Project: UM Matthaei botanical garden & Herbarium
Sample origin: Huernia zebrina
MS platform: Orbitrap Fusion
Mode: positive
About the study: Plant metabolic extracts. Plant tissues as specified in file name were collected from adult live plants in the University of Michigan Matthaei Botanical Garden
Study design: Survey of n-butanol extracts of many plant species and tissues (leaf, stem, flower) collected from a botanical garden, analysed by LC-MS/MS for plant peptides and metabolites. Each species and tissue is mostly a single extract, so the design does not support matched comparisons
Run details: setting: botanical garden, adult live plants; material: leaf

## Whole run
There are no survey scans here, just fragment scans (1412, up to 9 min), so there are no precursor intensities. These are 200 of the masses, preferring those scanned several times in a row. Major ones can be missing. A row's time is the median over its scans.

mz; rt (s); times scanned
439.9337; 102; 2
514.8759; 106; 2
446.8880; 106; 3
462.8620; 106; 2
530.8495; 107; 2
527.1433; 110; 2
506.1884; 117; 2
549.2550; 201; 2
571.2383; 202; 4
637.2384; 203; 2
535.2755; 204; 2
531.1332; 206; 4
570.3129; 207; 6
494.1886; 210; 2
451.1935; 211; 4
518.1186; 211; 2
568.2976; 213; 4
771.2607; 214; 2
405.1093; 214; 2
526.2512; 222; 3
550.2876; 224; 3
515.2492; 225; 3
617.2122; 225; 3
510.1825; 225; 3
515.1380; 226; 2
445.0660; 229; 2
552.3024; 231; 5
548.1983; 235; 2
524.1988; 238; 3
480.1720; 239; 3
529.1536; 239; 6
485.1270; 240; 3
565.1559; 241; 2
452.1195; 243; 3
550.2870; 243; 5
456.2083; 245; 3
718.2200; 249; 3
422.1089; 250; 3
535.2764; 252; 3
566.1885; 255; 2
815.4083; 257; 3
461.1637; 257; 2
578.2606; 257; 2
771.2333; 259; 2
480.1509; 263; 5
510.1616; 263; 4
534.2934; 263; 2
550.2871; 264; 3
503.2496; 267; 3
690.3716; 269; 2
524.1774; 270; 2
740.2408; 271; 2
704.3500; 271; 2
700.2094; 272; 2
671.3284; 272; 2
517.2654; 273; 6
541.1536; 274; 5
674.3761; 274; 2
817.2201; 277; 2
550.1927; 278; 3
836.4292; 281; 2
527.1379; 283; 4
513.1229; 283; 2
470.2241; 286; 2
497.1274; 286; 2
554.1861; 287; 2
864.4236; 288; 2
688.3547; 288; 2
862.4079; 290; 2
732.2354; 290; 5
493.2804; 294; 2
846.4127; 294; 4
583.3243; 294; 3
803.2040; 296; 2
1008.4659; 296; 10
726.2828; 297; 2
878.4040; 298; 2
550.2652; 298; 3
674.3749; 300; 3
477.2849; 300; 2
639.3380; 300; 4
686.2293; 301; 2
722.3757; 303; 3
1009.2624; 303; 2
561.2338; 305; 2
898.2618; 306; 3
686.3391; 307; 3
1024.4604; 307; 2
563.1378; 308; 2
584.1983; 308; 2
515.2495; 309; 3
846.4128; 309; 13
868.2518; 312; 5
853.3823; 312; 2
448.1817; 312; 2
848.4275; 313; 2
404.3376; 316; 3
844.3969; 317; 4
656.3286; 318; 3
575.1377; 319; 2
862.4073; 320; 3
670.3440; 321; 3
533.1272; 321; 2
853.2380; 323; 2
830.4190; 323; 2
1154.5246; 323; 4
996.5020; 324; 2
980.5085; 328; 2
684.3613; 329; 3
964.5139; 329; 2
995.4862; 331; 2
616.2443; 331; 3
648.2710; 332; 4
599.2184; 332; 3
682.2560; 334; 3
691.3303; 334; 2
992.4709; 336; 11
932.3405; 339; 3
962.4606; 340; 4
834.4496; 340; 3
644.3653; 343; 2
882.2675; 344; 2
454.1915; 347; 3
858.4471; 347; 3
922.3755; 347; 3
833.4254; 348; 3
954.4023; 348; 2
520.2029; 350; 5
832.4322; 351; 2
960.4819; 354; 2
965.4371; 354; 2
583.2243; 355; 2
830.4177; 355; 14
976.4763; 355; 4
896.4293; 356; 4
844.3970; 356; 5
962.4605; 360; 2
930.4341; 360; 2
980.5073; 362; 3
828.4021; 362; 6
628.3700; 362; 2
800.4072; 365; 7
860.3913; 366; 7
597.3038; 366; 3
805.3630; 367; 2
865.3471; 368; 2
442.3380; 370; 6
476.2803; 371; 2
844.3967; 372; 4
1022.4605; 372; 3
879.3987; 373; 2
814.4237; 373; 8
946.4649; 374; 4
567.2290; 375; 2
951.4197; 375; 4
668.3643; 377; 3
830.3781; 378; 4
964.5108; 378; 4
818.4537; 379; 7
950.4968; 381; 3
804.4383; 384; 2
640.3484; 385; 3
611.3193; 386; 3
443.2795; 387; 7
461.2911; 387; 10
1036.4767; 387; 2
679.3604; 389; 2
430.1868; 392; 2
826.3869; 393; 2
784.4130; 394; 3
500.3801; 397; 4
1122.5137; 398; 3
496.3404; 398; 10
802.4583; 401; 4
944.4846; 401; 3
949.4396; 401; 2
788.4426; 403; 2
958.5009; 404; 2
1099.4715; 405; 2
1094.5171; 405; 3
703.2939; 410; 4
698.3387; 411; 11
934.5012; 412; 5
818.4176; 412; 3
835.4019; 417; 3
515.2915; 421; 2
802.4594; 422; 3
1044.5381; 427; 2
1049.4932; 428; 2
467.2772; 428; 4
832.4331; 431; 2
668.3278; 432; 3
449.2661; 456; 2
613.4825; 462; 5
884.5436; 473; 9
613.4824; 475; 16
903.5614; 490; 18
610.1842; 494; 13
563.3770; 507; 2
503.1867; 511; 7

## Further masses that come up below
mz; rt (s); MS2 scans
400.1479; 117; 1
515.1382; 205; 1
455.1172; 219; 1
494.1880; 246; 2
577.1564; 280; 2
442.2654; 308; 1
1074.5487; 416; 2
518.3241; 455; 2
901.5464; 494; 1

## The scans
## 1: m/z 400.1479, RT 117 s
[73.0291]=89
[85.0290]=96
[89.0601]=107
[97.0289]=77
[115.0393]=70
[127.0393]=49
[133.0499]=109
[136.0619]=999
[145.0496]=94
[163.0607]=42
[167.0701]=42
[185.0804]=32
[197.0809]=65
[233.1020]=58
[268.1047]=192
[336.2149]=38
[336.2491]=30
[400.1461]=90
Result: Tentatively Nc1ncnc2c1ncn2C1OC(COC2OC(CO)C(O)C2O)C(O)C1O or a related isomer (C15H21N5O8, [M+H]+). Confidence 0.50. Likely class: Purine nucleosides.
Ranked candidates for C15H21N5O8 [M+H]+:
- Nc1ncnc2c1ncn2C1OC(COC2OC(CO)C(O)C2O)C(O)C1O: 34%
- Nc1ncnc2c1ncn2C1OC(CO)C(OC2OC(CO)C(O)C2O)C1O: 18%
- Nc1ncnc2c1ncn2C1OC(CO)C(O)C1OC1OC(CO)C(O)C1O: 11%
- Nc1ncnc2c1ncn2C1OC(COC2OCC(O)C(O)C2O)C(O)C1O: 4%
- OCC1OC(Nc2ncnc3c2ncn3C2OC(CO)C(O)C2O)C(O)C1O: 4%
- none of these: 29%
Fragment ions:
- 73.0291 = C3H5O2+
- 85.0290 = C4H5O2+
- 89.0601 = C4H9O2+
- 97.0289 = C5H5O2+
- 115.0393 = C5H7O3+
- 133.0499 = C5H9O4+
- 136.0619 = C5H6N5+
- 167.0701 = C9H11O3+
- 197.0809 = C10H13O4+
- 233.1020 = C10H17O6+ (loss of C5H5N5O2)
- 268.1047 = C10H14N5O4+ (loss of C5H8O4)
- 400.1461 = C15H22N5O8+ precursor

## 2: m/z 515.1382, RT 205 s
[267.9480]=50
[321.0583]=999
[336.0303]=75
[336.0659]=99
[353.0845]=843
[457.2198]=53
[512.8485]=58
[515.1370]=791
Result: Tentatively 6-O-Vanilloylsucrose, COc1cc(C(=O)OCC2OC(OC3(CO)OC(CO)C(O)C3O)C(O)C(O)C2O)ccc1O or a related isomer (C20H28O14, [M+Na]+). This scan alone may not settle the call. Confidence 0.52.
Ranked candidates for C20H28O14 [M+Na]+:
- 6-O-Vanilloylsucrose, COc1cc(C(=O)OCC2OC(OC3(CO)OC(CO)C(O)C3O)C(O)C(O)C2O)ccc1O: 41%
- none of these: 59%
Fragment ions:
- 321.0583 = C13H14NaO8+ (loss of C7H14O6)
- 353.0845 = C14H18NaO9+ (loss of C6H10O5)
- 515.1370 = C20H28NaO14+ precursor

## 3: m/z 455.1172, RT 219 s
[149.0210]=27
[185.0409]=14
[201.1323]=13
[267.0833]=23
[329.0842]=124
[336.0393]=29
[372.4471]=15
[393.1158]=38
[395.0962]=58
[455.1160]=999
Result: C18H24O12, [M+Na]+: Licoagroside B or an isomer (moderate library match). Cc1occc(=O)c1OC1OC(COC(=O)CC(C)(O)CC(=O)O)C(O)C(O)C1O. Belongs to Saccharolipids.
Fragment ions:
- 149.0210 = C6H6NaO3+
- 267.0833 = C11H16NaO6+ (loss of C7H8O6)
- 329.0842 = C12H18NaO9+ (loss of C6H6O3)
- 393.1158 = C17H22NaO9+ (loss of CH2O3)
- 395.0962 = C16H20NaO10+ (loss of C2H4O2)
- 455.1160 = C18H24NaO12+ precursor

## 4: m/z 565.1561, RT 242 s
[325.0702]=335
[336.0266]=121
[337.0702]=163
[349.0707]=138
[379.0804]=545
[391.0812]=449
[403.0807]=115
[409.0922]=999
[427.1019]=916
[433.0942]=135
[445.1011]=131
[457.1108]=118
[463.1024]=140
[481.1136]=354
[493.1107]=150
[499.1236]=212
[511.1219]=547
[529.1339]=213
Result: Isoschaftoside, C26H28O14, [M+H]+, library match (level 2). SMILES O=c1cc(-c2ccc(O)cc2)oc2c(C3OC(CO)C(O)C(O)C3O)c(O)c(C3OCC(O)C(O)C3O)c(O)c12 Could also be Schaftoside (O=c1cc(-c2ccc(O)cc2)oc2c(C3OCC(O)C(O)C3O)c(O)c(C3OC(CO)C(O)C(O)C3O)c(O)c12). (Phenylpropanoids and polyketides > Flavonoids).
Fragment ions:
- 325.0702 = C18H13O6+
- 337.0702 = C19H13O6+
- 403.0807 = C23H15O7+
- 427.1019 = C22H19O9+ (loss of C4H10O5)
- 433.0942 = C24H17O8+
- 463.1024 = C25H19O9+
- 481.1136 = C25H21O10+
- 499.1236 = C25H23O11+
- 511.1219 = C26H23O11+ (loss of 3 H2O)
- 529.1339 = C26H25O12+ (loss of 2 H2O)

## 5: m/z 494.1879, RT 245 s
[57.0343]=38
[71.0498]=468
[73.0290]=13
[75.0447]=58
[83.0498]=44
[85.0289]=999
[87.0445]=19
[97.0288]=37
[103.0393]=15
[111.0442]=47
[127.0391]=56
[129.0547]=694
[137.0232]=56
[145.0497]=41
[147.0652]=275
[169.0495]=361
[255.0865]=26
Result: Tentatively COc1cc(C(=O)O)ccc1OC1OC(CO)C(O)C(O)C1OC1OC(C)C(O)C(O)C1O or a related isomer (C20H28O13, [M+NH4]+). Confidence 0.52. Likely class: Tannins.
Fragment ions:
- 71.0498 = C4H7O+
- 75.0447 = C3H7O2+
- 83.0498 = C5H7O+
- 85.0289 = C4H5O2+
- 111.0442 = C6H7O2+
- 129.0547 = C6H9O3+
- 137.0232 = C7H5O3+
- 147.0652 = C6H11O4+
- 169.0495 = C8H9O4+

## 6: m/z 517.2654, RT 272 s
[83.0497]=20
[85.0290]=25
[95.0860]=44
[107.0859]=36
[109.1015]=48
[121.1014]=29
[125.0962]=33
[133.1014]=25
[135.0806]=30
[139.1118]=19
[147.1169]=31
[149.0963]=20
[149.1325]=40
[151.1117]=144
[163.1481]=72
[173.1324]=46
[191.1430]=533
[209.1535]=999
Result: Tentatively Eriojaposide B, CC1=CC(=O)CC(C)(C)C1C=CC(C)OC1OC(COC2OC(C)C(O)C(O)C2O)C(O)C(O)C1O or a related isomer (C25H40O11, [M+H]+). Confidence 0.51. Likely class: Fatty Acyls.
Fragment ions:
- 95.0860 = C7H11+
- 109.1015 = C8H13+
- 149.1325 = C11H17+
- 151.1117 = C10H15O+
- 163.1481 = C12H19+
- 173.1324 = C13H17+
- 191.1430 = C13H19O+
- 209.1535 = C13H21O2+

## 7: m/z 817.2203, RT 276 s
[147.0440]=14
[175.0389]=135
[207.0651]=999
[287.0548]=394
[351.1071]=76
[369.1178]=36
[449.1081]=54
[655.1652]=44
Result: Tentatively COc1cc(C=CC(=O)OCC2OC(Oc3cc(O)c4c(=O)c(OC5OC(CO)C(O)C(O)C5O)c(-c5ccc(O)cc5)oc4c3)C(O)C(O)C2O)cc(OC)c1O or a related isomer (C38H40O20, [M+H]+). Confidence 0.53. Likely class: Flavonoids.
Ranked candidates for C38H40O20 [M+H]+:
- COc1cc(C=CC(=O)OCC2OC(Oc3cc(O)c4c(=O)c(OC5OC(CO)C(O)C(O)C5O)c(-c5ccc(O)cc5)oc4c3)C(O)C(O)C2O)cc(OC)c1O: 24%
- COc1cc(C=CC(=O)OCC2OC(Oc3ccc(-c4oc5cc(O)cc(O)c5c(=O)c4OC4OC(CO)C(O)C(O)C4O)cc3)C(O)C(O)C2O)cc(OC)c1O: 13%
- COc1cc(C=CC(=O)OC2C(COC3OC(CO)C(O)C(O)C3O)OC(Oc3cc4c(O)cc(=O)cc-4oc3-c3ccc(O)c(O)c3)C(O)C2O)cc(OC)c1O: 10%
- COc1cc(C=CC(=O)OCC2OC(Oc3c(-c4ccc(O)cc4)oc4cc(OC5OC(CO)C(O)C(O)C5O)cc(O)c4c3=O)C(O)C(O)C2O)cc(OC)c1O: 9%
- COc1cc(C=CC(=O)OC2C(Oc3c(-c4ccc(OC5OC(CO)C(O)C(O)C5O)cc4)oc4cc(O)cc(O)c4c3=O)OC(CO)C(O)C2O)cc(OC)c1O: 5%
- none of these: 39%
Fragment ions:
- 175.0389 = C10H7O3+
- 207.0651 = C11H11O4+
- 287.0548 = C15H11O6+
- 351.1071 = C17H19O8+
- 449.1081 = C21H21O11+
- 655.1652 = C32H31O15+ (loss of C6H10O5)

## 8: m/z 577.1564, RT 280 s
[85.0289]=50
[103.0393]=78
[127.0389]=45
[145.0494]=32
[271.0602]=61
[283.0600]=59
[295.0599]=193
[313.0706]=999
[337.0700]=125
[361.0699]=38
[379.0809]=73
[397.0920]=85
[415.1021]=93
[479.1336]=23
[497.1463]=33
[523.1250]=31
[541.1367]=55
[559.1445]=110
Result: Tentatively Vitexin 6''-(3-hydroxy-3-methylglutarate), CC(O)(CC(=O)O)CC(=O)OCC1OC(c2c(O)cc(O)c3c(=O)cc(-c4ccc(O)cc4)oc23)C(O)C(O)C1O or a related isomer (C27H28O14, [M+H]+). Confidence 0.51. Likely class: Flavonoids.
Ranked candidates for C27H28O14 [M+H]+:
- Vitexin 6''-(3-hydroxy-3-methylglutarate), CC(O)(CC(=O)O)CC(=O)OCC1OC(c2c(O)cc(O)c3c(=O)cc(-c4ccc(O)cc4)oc23)C(O)C(O)C1O: 34%
- none of these: 66%
Fragment ions:
- 85.0289 = C4H5O2+
- 103.0393 = C4H7O3+
- 271.0602 = C15H11O5+
- 283.0600 = C16H11O5+
- 295.0599 = C17H11O5+
- 313.0706 = C17H13O6+
- 337.0700 = C19H13O6+
- 379.0809 = C21H15O7+ (loss of C6H14O7)
- 397.0920 = C21H17O8+ (loss of C6H12O6)
- 415.1021 = C21H19O9+ (loss of C6H10O5)
- 541.1367 = C27H25O12+ (loss of 2 H2O)
- 559.1445 = C27H27O13+ (loss of H2O)

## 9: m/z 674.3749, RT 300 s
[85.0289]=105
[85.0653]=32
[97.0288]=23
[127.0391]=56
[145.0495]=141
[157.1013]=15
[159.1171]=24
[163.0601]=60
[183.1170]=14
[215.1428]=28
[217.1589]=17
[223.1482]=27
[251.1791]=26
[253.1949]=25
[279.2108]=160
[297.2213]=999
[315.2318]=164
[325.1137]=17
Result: Tentatively Carumbelloside I, CC(=O)C1CCC2(O)C3CC=C4CC(OC5OC(COC6OC(CO)C(O)C(O)C6O)C(O)C(O)C5O)CCC4(C)C3CCC12C or a related isomer (C33H52O13, [M+NH4]+). Confidence 0.52. Likely class: Steroids and steroid derivatives.
Ranked candidates for C33H52O13 [M+NH4]+:
- Carumbelloside I, CC(=O)C1CCC2(O)C3CC=C4CC(OC5OC(COC6OC(CO)C(O)C(O)C6O)C(O)C(O)C5O)CCC4(C)C3CCC12C: 19%
- CC(=O)C1CCC2(O)C3CC=C4CC(OC5OC(CO)C(OC6OC(CO)C(O)C(O)C6O)C(O)C5O)CCC4(C)C3CCC12C: 16%
- none of these: 65%
Fragment ions:
- 85.0289 = C4H5O2+
- 163.0601 = C6H11O5+
- 279.2108 = C21H27+
- 297.2213 = C21H29O+
- 315.2318 = C21H31O2+

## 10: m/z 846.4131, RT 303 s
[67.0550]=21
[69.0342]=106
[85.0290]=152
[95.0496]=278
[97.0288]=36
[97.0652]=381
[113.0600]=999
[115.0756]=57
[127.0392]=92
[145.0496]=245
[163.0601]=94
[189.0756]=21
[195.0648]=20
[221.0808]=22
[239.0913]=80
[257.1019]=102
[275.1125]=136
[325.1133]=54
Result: Ion C40H64NO18+, likely [M+NH4]+ of C40H60O18; structure open. Confidence 0.98.
Fragment ions:
- 69.0342 = C4H5O+
- 85.0290 = C4H5O2+
- 95.0496 = C6H7O+
- 97.0652 = C6H9O+
- 113.0600 = C6H9O2+
- 115.0756 = C6H11O2+
- 163.0601 = C6H11O5+
- 239.0913 = C12H15O5+
- 257.1019 = C12H17O6+
- 275.1125 = C12H19O7+
- 325.1133 = C12H21O10+

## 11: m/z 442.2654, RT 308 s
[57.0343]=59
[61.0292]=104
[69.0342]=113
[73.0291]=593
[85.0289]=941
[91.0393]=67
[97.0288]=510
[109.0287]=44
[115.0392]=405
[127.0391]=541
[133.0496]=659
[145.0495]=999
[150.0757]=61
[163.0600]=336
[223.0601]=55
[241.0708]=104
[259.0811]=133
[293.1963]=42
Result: Putatively 2-octoxy-6-[[(2S,3R,4S,5R)-3,4,5-trihydroxyoxan-2-yl]oxymethyl]oxane-3,4,5-triol (C19H36O10, [M+NH4]+): C(CCC)CCCCOC1OC(COC2OCC(O)C(O)C2O)C(O)C(O)C1O Stereochemistry is not determined. (Fatty Acyls).
Fragment ions:
- 57.0343 = C3H5O+
- 61.0292 = C2H5O2+
- 69.0342 = C4H5O+
- 73.0291 = C3H5O2+
- 85.0289 = C4H5O2+
- 91.0393 = C3H7O3+
- 97.0288 = C5H5O2+
- 109.0287 = C6H5O2+
- 115.0392 = C5H7O3+
- 133.0496 = C5H9O4+
- 150.0757 = C5H12NO4+
- 163.0600 = C6H11O5+
- 223.0601 = C11H11O5+
- 241.0708 = C11H13O6+
- 293.1963 = C14H29O6+ (loss of C5H11NO4)

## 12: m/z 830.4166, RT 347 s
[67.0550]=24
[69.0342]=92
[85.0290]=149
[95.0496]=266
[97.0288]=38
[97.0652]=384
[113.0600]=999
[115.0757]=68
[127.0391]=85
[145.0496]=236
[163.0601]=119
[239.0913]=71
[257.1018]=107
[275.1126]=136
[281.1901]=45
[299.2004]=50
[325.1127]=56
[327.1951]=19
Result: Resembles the [M+NH4]+ spectrum of a known compound (COC1CC(OC2CCC3(C)C(=CCC4C3CCC3(C)C(C5=CC(=O)OC5)CCC43O)C2)OC(C)C1OC1OC(COC2OC(CO)C(O)C(O)C2O)C(O)C(O)C1O, m/z 858.4482); the precursor differs by -C2H4. Likely C40H60O17, observed as [M+NH4]+. The link is tentative.
Fragment ions:
- 67.0550 = C5H7+
- 69.0342 = C4H5O+
- 85.0290 = C4H5O2+
- 95.0496 = C6H7O+
- 97.0288 = C5H5O2+
- 97.0652 = C6H9O+
- 113.0600 = C6H9O2+
- 163.0601 = C6H11O5+
- 239.0913 = C12H15O5+
- 257.1018 = C12H17O6+
- 275.1126 = C12H19O7+
- 325.1127 = C12H21O10+
- 327.1951 = C21H27O3+

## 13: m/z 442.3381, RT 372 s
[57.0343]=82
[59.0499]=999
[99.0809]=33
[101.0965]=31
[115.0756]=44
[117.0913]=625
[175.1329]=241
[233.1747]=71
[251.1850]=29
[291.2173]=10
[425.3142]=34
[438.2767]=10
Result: Likely PPG (7), CC(O)COC(C)COC(C)COC(C)COC(C)COC(C)COC(C)CO (C21H44O8, [M+NH4]+). Confidence 0.86. Likely class: Organooxygen compounds.
Ranked candidates for C21H44O8 [M+NH4]+:
- PPG (7), CC(O)COC(C)COC(C)COC(C)COC(C)COC(C)COC(C)CO: 86%
- CC(O)COCC(C)OCC(C)OCC(C)OCC(C)OCC(C)OCC(C)O: 3%
- none of these: 11%
Fragment ions:
- 57.0343 = C3H5O+
- 59.0499 = C3H7O+
- 115.0756 = C6H11O2+
- 117.0913 = C6H13O2+
- 175.1329 = C9H19O3+
- 233.1747 = C12H25O4+

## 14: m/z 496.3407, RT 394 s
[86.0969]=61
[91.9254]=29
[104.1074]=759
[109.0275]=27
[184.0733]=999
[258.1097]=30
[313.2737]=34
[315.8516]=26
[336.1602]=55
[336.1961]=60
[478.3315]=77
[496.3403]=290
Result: lysophosphatidylcholine; LPC 16:0; C24H50NO7P; [M+H]+. Branching and the place of the chain on the backbone are not determined.
Fragment ions:
- 86.0969 = C5H12N+
- 104.1074 = C5H14NO+
- 184.0733 = C5H15NO4P+
- 478.3315 = C24H49NO6P+ (loss of H2O)
- 496.3403 = C24H51NO7P+ precursor

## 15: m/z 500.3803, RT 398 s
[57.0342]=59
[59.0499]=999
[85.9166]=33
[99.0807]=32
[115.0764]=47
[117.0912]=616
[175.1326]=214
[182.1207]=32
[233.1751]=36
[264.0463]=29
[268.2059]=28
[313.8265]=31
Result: Likely PPG (8), CC(O)COC(C)COC(C)COC(C)COC(C)COC(C)COC(C)COC(C)CO (C24H50O9, [M+NH4]+). Confidence 0.72. Likely class: Organooxygen compounds.
Ranked candidates for C24H50O9 [M+NH4]+:
- PPG (8), CC(O)COC(C)COC(C)COC(C)COC(C)COC(C)COC(C)COC(C)CO: 72%
- CC(O)COC(C)COC(C)COC(C)COCC(C)OCC(C)OCC(C)OCC(C)O: 6%
- none of these: 22%
Fragment ions:
- 57.0342 = C3H5O+
- 59.0499 = C3H7O+
- 115.0764 = C6H11O2+
- 117.0912 = C6H13O2+
- 175.1326 = C9H19O3+

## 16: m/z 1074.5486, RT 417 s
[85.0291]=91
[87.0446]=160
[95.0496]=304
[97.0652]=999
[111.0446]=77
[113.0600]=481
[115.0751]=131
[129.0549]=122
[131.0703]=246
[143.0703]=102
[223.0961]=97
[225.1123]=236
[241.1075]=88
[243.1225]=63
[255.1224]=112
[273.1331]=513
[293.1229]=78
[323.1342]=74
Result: Tentatively COC1CC(OC2CCC3(C)C(=CCC4C(=O)C(c5ccoc5C)CCC43)C2)OC(C)C1OC1CC(O)C(OC2CC(OC)C(OC3OC(CO)C(OC4OC(CO)C(O)C(O)C4O)C(O)C3O)C(C)O2)C(C)O1 or a related isomer (C52H80O22, [M+NH4]+). Confidence 0.50.
Fragment ions:
- 85.0291 = C4H5O2+
- 87.0446 = C4H7O2+
- 95.0496 = C6H7O+
- 97.0652 = C6H9O+
- 111.0446 = C6H7O2+
- 113.0600 = C6H9O2+
- 115.0751 = C6H11O2+
- 129.0549 = C6H9O3+
- 131.0703 = C6H11O3+
- 143.0703 = C7H11O3+
- 223.0961 = C12H15O4+
- 225.1123 = C12H17O4+
- 241.1075 = C12H17O5+
- 243.1225 = C12H19O5+
- 255.1224 = C13H19O5+
- 273.1331 = C13H21O6+
- 293.1229 = C12H21O8+
- 323.1342 = C13H23O9+

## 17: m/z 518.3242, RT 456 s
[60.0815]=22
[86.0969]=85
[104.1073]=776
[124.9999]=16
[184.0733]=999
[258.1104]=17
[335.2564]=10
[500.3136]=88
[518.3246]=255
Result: Lipid: LPC 18:3 (C26H48NO7P, [M+H]+).
Fragment ions:
- 86.0969 = C5H12N+
- 104.1073 = C5H14NO+
- 184.0733 = C5H15NO4P+
- 500.3136 = C26H47NO6P+ (loss of H2O)
- 518.3246 = C26H49NO7P+ precursor

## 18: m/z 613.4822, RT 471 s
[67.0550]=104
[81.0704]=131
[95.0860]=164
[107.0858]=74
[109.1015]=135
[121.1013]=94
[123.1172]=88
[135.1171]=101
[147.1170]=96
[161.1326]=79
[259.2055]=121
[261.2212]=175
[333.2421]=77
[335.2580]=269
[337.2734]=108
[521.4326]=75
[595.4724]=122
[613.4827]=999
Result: Ion C39H65O5+, likely [M+H]+ of C39H64O5; structure open. Confidence 0.98. Likely class: Glycerolipids.
Fragment ions:
- 67.0550 = C5H7+
- 81.0704 = C6H9+
- 95.0860 = C7H11+
- 107.0858 = C8H11+
- 109.1015 = C8H13+
- 121.1013 = C9H13+
- 123.1172 = C9H15+
- 135.1171 = C10H15+
- 147.1170 = C11H15+
- 161.1326 = C12H17+
- 259.2055 = C18H27O+
- 261.2212 = C18H29O+
- 333.2421 = C21H33O3+
- 335.2580 = C21H35O3+
- 337.2734 = C21H37O3+
- 595.4724 = C39H63O4+ (loss of H2O)
- 613.4827 = C39H65O5+ precursor

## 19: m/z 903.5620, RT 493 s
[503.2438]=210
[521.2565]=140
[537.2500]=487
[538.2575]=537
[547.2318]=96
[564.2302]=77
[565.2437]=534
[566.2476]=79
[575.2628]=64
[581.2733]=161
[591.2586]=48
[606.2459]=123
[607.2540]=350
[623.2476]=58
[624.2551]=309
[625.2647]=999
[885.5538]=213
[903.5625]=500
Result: Tentatively C=Cc1c(C)c2cc3nc(c4c5nc(cc6[nH]c(cc1[nH]2)c(C)c6CC)C(C)=C5C(=O)OC4(O)C(=O)OC)C(CCC(=O)OCC=C(C)CCCC(C)CCCC(C)CCCC(C)C)C3C or a related isomer (C55H74N4O7, [M+H]+). Confidence 0.62. Likely class: Tetrapyrroles and derivatives.
Fragment ions:
- 537.2500 = C32H33N4O4+
- 565.2437 = C33H33N4O5+
- 591.2586 = C35H35N4O5+
- 606.2459 = C35H34N4O6+•
- 607.2540 = C35H35N4O6+
- 623.2476 = C35H35N4O7+
- 625.2647 = C35H37N4O7+
- 885.5538 = C55H73N4O6+ (loss of H2O)
- 903.5625 = C55H75N4O7+ precursor

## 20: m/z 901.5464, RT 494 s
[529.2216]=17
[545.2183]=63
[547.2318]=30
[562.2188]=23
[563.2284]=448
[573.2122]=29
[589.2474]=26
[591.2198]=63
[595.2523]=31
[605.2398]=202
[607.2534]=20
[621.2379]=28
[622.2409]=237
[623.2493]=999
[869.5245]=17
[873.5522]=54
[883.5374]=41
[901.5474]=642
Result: Tentatively C=CC1=C(C)C2=NC1=CC1=NC(=C(CC)C1=CO)C=c1[nH]c3c(c1C)C(=O)C(O)(C(=O)OC)C=3C1=NC(=C2)C(C)C1CCC(=O)OCC=C(C)CCCC(C)CCCC(C)CCCC(C)C or a related isomer (C55H72N4O7, [M+H]+). Confidence 0.50.
Fragment ions:
- 545.2183 = C33H29N4O4+
- 563.2284 = C33H31N4O5+
- 605.2398 = C35H33N4O6+
- 622.2409 = C35H34N4O7+•
- 623.2493 = C35H35N4O7+
- 873.5522 = C54H73N4O6+ (loss of CO)
- 883.5374 = C55H71N4O6+ (loss of H2O)
- 901.5474 = C55H73N4O7+ precursor

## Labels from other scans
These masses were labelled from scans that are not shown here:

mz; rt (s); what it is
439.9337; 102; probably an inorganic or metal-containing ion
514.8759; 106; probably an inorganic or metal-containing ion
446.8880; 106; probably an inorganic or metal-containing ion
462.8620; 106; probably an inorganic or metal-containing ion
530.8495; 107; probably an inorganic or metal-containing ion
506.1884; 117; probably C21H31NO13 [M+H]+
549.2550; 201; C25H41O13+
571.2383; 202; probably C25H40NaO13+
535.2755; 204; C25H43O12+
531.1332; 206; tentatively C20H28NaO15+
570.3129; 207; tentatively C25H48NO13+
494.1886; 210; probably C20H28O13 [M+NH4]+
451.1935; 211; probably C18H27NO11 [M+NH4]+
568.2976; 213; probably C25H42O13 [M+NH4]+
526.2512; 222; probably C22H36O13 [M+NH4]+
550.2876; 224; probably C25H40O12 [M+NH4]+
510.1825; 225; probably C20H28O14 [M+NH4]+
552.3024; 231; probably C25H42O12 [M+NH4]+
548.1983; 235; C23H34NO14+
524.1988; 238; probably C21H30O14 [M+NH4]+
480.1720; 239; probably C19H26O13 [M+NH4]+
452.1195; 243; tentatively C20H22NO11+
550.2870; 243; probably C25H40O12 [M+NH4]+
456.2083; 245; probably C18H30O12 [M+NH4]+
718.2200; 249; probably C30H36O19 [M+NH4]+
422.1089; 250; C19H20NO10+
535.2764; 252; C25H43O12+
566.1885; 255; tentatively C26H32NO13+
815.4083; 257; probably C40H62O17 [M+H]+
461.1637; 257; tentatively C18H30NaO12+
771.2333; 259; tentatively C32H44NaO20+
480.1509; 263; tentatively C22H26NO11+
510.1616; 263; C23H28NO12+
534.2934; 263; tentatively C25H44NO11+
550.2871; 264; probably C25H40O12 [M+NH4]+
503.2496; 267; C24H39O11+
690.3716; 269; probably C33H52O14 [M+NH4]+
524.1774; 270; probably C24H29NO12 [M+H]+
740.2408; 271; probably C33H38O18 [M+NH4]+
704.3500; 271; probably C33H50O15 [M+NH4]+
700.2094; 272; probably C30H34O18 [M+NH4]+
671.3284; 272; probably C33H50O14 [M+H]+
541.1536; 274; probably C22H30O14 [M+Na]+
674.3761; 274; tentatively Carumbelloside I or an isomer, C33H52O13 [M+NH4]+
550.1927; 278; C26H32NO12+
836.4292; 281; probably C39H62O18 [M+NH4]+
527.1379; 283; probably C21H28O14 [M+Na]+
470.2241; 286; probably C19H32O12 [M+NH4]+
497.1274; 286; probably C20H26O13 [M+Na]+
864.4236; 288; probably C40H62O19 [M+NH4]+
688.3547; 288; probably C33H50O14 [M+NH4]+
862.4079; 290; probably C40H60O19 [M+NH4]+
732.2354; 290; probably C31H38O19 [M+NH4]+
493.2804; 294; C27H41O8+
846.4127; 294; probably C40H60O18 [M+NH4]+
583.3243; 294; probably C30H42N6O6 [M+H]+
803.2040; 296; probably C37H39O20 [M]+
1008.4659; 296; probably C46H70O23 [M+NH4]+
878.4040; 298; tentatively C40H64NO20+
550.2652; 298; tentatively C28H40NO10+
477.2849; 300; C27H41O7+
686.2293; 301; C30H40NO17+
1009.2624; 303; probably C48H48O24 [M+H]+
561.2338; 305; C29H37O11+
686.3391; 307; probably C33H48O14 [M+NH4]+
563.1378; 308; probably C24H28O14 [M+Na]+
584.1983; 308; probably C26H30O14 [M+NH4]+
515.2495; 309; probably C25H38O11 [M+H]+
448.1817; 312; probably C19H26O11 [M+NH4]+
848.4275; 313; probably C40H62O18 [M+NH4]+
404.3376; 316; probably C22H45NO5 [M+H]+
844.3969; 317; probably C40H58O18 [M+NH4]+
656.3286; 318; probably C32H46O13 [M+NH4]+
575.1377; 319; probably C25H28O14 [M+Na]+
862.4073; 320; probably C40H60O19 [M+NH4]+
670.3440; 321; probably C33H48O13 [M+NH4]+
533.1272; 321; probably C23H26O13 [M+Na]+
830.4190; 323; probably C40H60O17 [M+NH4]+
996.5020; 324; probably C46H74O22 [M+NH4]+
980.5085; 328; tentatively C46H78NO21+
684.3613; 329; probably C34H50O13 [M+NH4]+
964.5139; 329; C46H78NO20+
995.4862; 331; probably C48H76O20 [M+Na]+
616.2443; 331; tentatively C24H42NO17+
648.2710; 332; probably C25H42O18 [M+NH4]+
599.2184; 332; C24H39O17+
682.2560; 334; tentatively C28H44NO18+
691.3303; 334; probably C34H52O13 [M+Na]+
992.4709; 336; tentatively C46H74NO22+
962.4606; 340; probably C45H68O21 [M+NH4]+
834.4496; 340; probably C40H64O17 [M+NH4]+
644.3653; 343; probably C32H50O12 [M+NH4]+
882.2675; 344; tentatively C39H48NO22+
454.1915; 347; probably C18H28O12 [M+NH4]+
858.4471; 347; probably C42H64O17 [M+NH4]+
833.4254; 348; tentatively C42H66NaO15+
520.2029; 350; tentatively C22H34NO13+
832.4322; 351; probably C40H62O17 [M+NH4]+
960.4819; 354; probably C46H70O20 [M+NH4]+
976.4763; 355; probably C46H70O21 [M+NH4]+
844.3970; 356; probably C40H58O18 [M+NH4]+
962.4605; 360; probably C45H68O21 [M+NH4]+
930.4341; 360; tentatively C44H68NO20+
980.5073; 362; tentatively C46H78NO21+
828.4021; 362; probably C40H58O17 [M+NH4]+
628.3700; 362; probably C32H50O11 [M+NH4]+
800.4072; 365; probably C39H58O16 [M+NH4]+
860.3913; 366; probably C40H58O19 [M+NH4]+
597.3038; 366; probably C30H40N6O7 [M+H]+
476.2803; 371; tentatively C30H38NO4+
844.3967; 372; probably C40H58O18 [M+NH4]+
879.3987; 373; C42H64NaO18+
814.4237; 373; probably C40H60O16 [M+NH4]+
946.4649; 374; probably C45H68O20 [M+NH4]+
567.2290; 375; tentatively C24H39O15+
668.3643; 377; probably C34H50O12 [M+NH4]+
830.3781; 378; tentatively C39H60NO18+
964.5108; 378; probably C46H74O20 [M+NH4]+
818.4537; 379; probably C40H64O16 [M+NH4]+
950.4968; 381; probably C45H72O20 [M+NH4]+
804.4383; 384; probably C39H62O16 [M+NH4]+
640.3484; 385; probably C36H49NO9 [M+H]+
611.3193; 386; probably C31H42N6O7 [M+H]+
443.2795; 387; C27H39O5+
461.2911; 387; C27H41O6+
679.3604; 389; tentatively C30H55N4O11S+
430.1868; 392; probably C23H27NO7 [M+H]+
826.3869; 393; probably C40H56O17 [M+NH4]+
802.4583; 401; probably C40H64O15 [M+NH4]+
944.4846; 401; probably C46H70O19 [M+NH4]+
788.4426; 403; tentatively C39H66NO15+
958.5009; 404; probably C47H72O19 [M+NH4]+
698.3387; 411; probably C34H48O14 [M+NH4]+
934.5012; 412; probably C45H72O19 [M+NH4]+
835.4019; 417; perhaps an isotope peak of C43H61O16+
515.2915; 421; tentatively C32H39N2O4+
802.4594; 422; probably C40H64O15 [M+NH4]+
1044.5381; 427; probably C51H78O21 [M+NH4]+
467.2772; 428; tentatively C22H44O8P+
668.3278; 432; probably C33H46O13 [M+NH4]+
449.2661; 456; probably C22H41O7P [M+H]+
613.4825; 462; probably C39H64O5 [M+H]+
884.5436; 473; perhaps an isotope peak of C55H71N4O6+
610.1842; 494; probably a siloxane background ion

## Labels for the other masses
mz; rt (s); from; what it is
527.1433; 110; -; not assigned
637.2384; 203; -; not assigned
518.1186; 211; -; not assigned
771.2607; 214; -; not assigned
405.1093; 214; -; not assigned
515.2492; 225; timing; probably [M+H-H2O]+ of the molecule that gives 550.2876 (C25H40O12)
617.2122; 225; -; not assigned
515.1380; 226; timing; probably [M+Na]+ of the molecule that gives 510.1825 (C20H28O14)
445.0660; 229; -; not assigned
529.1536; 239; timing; probably [M+Na]+ of the molecule that gives 524.1988 (C21H30O14)
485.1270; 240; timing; probably [M+Na]+ of the molecule that gives 480.1720 (C19H26O13)
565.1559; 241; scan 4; putatively Isoschaftoside or an isomer, C26H28O14 [M+H]+
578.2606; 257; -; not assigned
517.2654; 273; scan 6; tentatively Eriojaposide B or an isomer, C25H40O11 [M+H]+
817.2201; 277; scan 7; tentatively COc1cc(C=CC(=O)OCC2OC(Oc3cc(O)c4c(=O)c(OC5OC(CO)C(O)C(O)C5O)c(-c5ccc(O)cc5)oc4c3)C(O)C(O)C2O)cc(OC)c1O or an isomer, C38H40O20 [M+H]+
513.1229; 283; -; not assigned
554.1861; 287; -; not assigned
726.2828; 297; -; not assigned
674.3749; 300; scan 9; tentatively Carumbelloside I or an isomer, C33H52O13 [M+NH4]+
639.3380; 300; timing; probably [M+H-H2O]+ of the molecule that gives 674.3749 (tentatively Carumbelloside I or an isomer)
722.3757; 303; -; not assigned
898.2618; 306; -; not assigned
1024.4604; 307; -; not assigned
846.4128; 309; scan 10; probably C40H60O18 [M+NH4]+
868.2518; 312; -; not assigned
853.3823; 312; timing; probably [M+Na]+ of the molecule that gives 848.4275 (C40H62O18)
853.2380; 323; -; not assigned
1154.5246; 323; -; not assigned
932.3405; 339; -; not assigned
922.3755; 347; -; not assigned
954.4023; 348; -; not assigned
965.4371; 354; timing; probably [M+Na]+ of the molecule that gives 960.4819 (C46H70O20)
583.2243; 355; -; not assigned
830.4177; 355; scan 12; probably C40H60O17 [M+NH4]+
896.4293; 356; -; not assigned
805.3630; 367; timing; probably [M+Na]+ of the molecule that gives 800.4072 (C39H58O16)
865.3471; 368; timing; probably [M+Na]+ of the molecule that gives 860.3913 (C40H58O19)
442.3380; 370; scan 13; likely PPG (7), C21H44O8 [M+NH4]+, usually a lab contaminant
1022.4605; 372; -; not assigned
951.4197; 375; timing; probably [M+Na]+ of the molecule that gives 946.4649 (C45H68O20)
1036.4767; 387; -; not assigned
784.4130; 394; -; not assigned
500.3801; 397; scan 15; likely PPG (8), C24H50O9 [M+NH4]+, usually a lab contaminant
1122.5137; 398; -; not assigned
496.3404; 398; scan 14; LPC 16:0, C24H50NO7P [M+H]+
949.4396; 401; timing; probably [M+Na]+ of the molecule that gives 944.4846 (C46H70O19)
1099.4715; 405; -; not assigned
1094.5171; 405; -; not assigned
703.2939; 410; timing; probably [M+Na]+ of the molecule that gives 698.3387 (C34H48O14)
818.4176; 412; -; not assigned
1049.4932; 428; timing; probably [M+Na]+ of the molecule that gives 1044.5381 (C51H78O21)
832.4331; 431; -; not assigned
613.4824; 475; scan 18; probably C39H64O5 [M+H]+
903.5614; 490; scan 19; tentatively C=Cc1c(C)c2cc3nc(c4c5nc(cc6[nH]c(cc1[nH]2)c(C)c6CC)C(C)=C5C(=O)OC4(O)C(=O)OC)C(CCC(=O)OCC=C(C)CCCC(C)CCCC(C)CCCC(C)C)C3C or an isomer, C55H74N4O7 [M+H]+
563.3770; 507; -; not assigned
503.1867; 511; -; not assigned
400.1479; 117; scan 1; tentatively Nc1ncnc2c1ncn2C1OC(COC2OC(CO)C(O)C2O)C(O)C1O or an isomer, C15H21N5O8 [M+H]+
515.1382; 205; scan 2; tentatively 6-O-Vanilloylsucrose or an isomer, C20H28O14 [M+Na]+
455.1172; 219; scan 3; tentatively Licoagroside B or an isomer, C18H24O12 [M+Na]+
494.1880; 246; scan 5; tentatively COc1cc(C(=O)O)ccc1OC1OC(CO)C(O)C(O)C1OC1OC(C)C(O)C(O)C1O or an isomer, C20H28O13 [M+NH4]+
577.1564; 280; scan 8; tentatively Vitexin 6''-(3-hydroxy-3-methylglutarate) or an isomer, C27H28O14 [M+H]+
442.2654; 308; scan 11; putatively 2-octoxy-6-[[(2S,3R,4S,5R)-3,4,5-trihydroxyoxan-2-yl]oxymethyl]oxane-3,4,5-triol or an isomer, C19H36O10 [M+NH4]+
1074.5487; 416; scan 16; tentatively COC1CC(OC2CCC3(C)C(=CCC4C(=O)C(c5ccoc5C)CCC43)C2)OC(C)C1OC1CC(O)C(OC2CC(OC)C(OC3OC(CO)C(OC4OC(CO)C(O)C(O)C4O)C(O)C3O)C(C)O2)C(C)O1 or an isomer, C52H80O22 [M+NH4]+
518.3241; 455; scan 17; LPC 18:3, C26H48NO7P [M+H]+
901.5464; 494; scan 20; tentatively C=CC1=C(C)C2=NC1=CC1=NC(=C(CC)C1=CO)C=c1[nH]c3c(c1C)C(=O)C(O)(C(=O)OC)C=3C1=NC(=C2)C(C)C1CCC(=O)OCC=C(C)CCCC(C)CCCC(C)CCCC(C)C or an isomer, C55H72N4O7 [M+H]+

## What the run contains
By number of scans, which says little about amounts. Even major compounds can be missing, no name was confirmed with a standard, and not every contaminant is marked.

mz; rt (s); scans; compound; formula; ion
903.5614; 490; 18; tentatively C=Cc1c(C)c2cc3nc(c4c5nc(cc6[nH]c(cc1[nH]2)c(C)c6CC)C(C)=C5C(=O)OC4(O)C(=O)OC)C(CCC(=O)OCC=C(C)CCCC(C)CCCC(C)CCCC(C)C)C3C or an isomer; C55H74N4O7; [M+H]+
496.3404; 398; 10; LPC 16:0; C24H50NO7P; [M+H]+
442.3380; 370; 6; likely PPG (7), usually a lab contaminant; C21H44O8; [M+NH4]+
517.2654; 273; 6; tentatively Eriojaposide B or an isomer; C25H40O11; [M+H]+
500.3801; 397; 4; likely PPG (8), usually a lab contaminant; C24H50O9; [M+NH4]+
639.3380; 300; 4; tentatively Carumbelloside I or an isomer; C33H52O13; probably [M+H-H2O]+
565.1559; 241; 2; putatively Isoschaftoside or an isomer; C26H28O14; [M+H]+
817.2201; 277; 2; tentatively COc1cc(C=CC(=O)OCC2OC(Oc3cc(O)c4c(=O)c(OC5OC(CO)C(O)C(O)C5O)c(-c5ccc(O)cc5)oc4c3)C(O)C(O)C2O)cc(OC)c1O or an isomer; C38H40O20; [M+H]+
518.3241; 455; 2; LPC 18:3; C26H48NO7P; [M+H]+
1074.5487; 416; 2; tentatively COC1CC(OC2CCC3(C)C(=CCC4C(=O)C(c5ccoc5C)CCC43)C2)OC(C)C1OC1CC(O)C(OC2CC(OC)C(OC3OC(CO)C(OC4OC(CO)C(O)C(O)C4O)C(O)C3O)C(C)O2)C(C)O1 or an isomer; C52H80O22; [M+NH4]+
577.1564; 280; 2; tentatively Vitexin 6''-(3-hydroxy-3-methylglutarate) or an isomer; C27H28O14; [M+H]+
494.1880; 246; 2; tentatively COc1cc(C(=O)O)ccc1OC1OC(CO)C(O)C(O)C1OC1OC(C)C(O)C(O)C1O or an isomer; C20H28O13; [M+NH4]+
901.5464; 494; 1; tentatively C=CC1=C(C)C2=NC1=CC1=NC(=C(CC)C1=CO)C=c1[nH]c3c(c1C)C(=O)C(O)(C(=O)OC)C=3C1=NC(=C2)C(C)C1CCC(=O)OCC=C(C)CCCC(C)CCCC(C)CCCC(C)C or an isomer; C55H72N4O7; [M+H]+
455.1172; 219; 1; tentatively Licoagroside B or an isomer; C18H24O12; [M+Na]+
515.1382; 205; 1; tentatively 6-O-Vanilloylsucrose or an isomer; C20H28O14; [M+Na]+
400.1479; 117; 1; tentatively Nc1ncnc2c1ncn2C1OC(COC2OC(CO)C(O)C2O)C(O)C1O or an isomer; C15H21N5O8; [M+H]+
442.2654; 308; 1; putatively 2-octoxy-6-[[(2S,3R,4S,5R)-3,4,5-trihydroxyoxan-2-yl]oxymethyl]oxane-3,4,5-triol or an isomer; C19H36O10; [M+NH4]+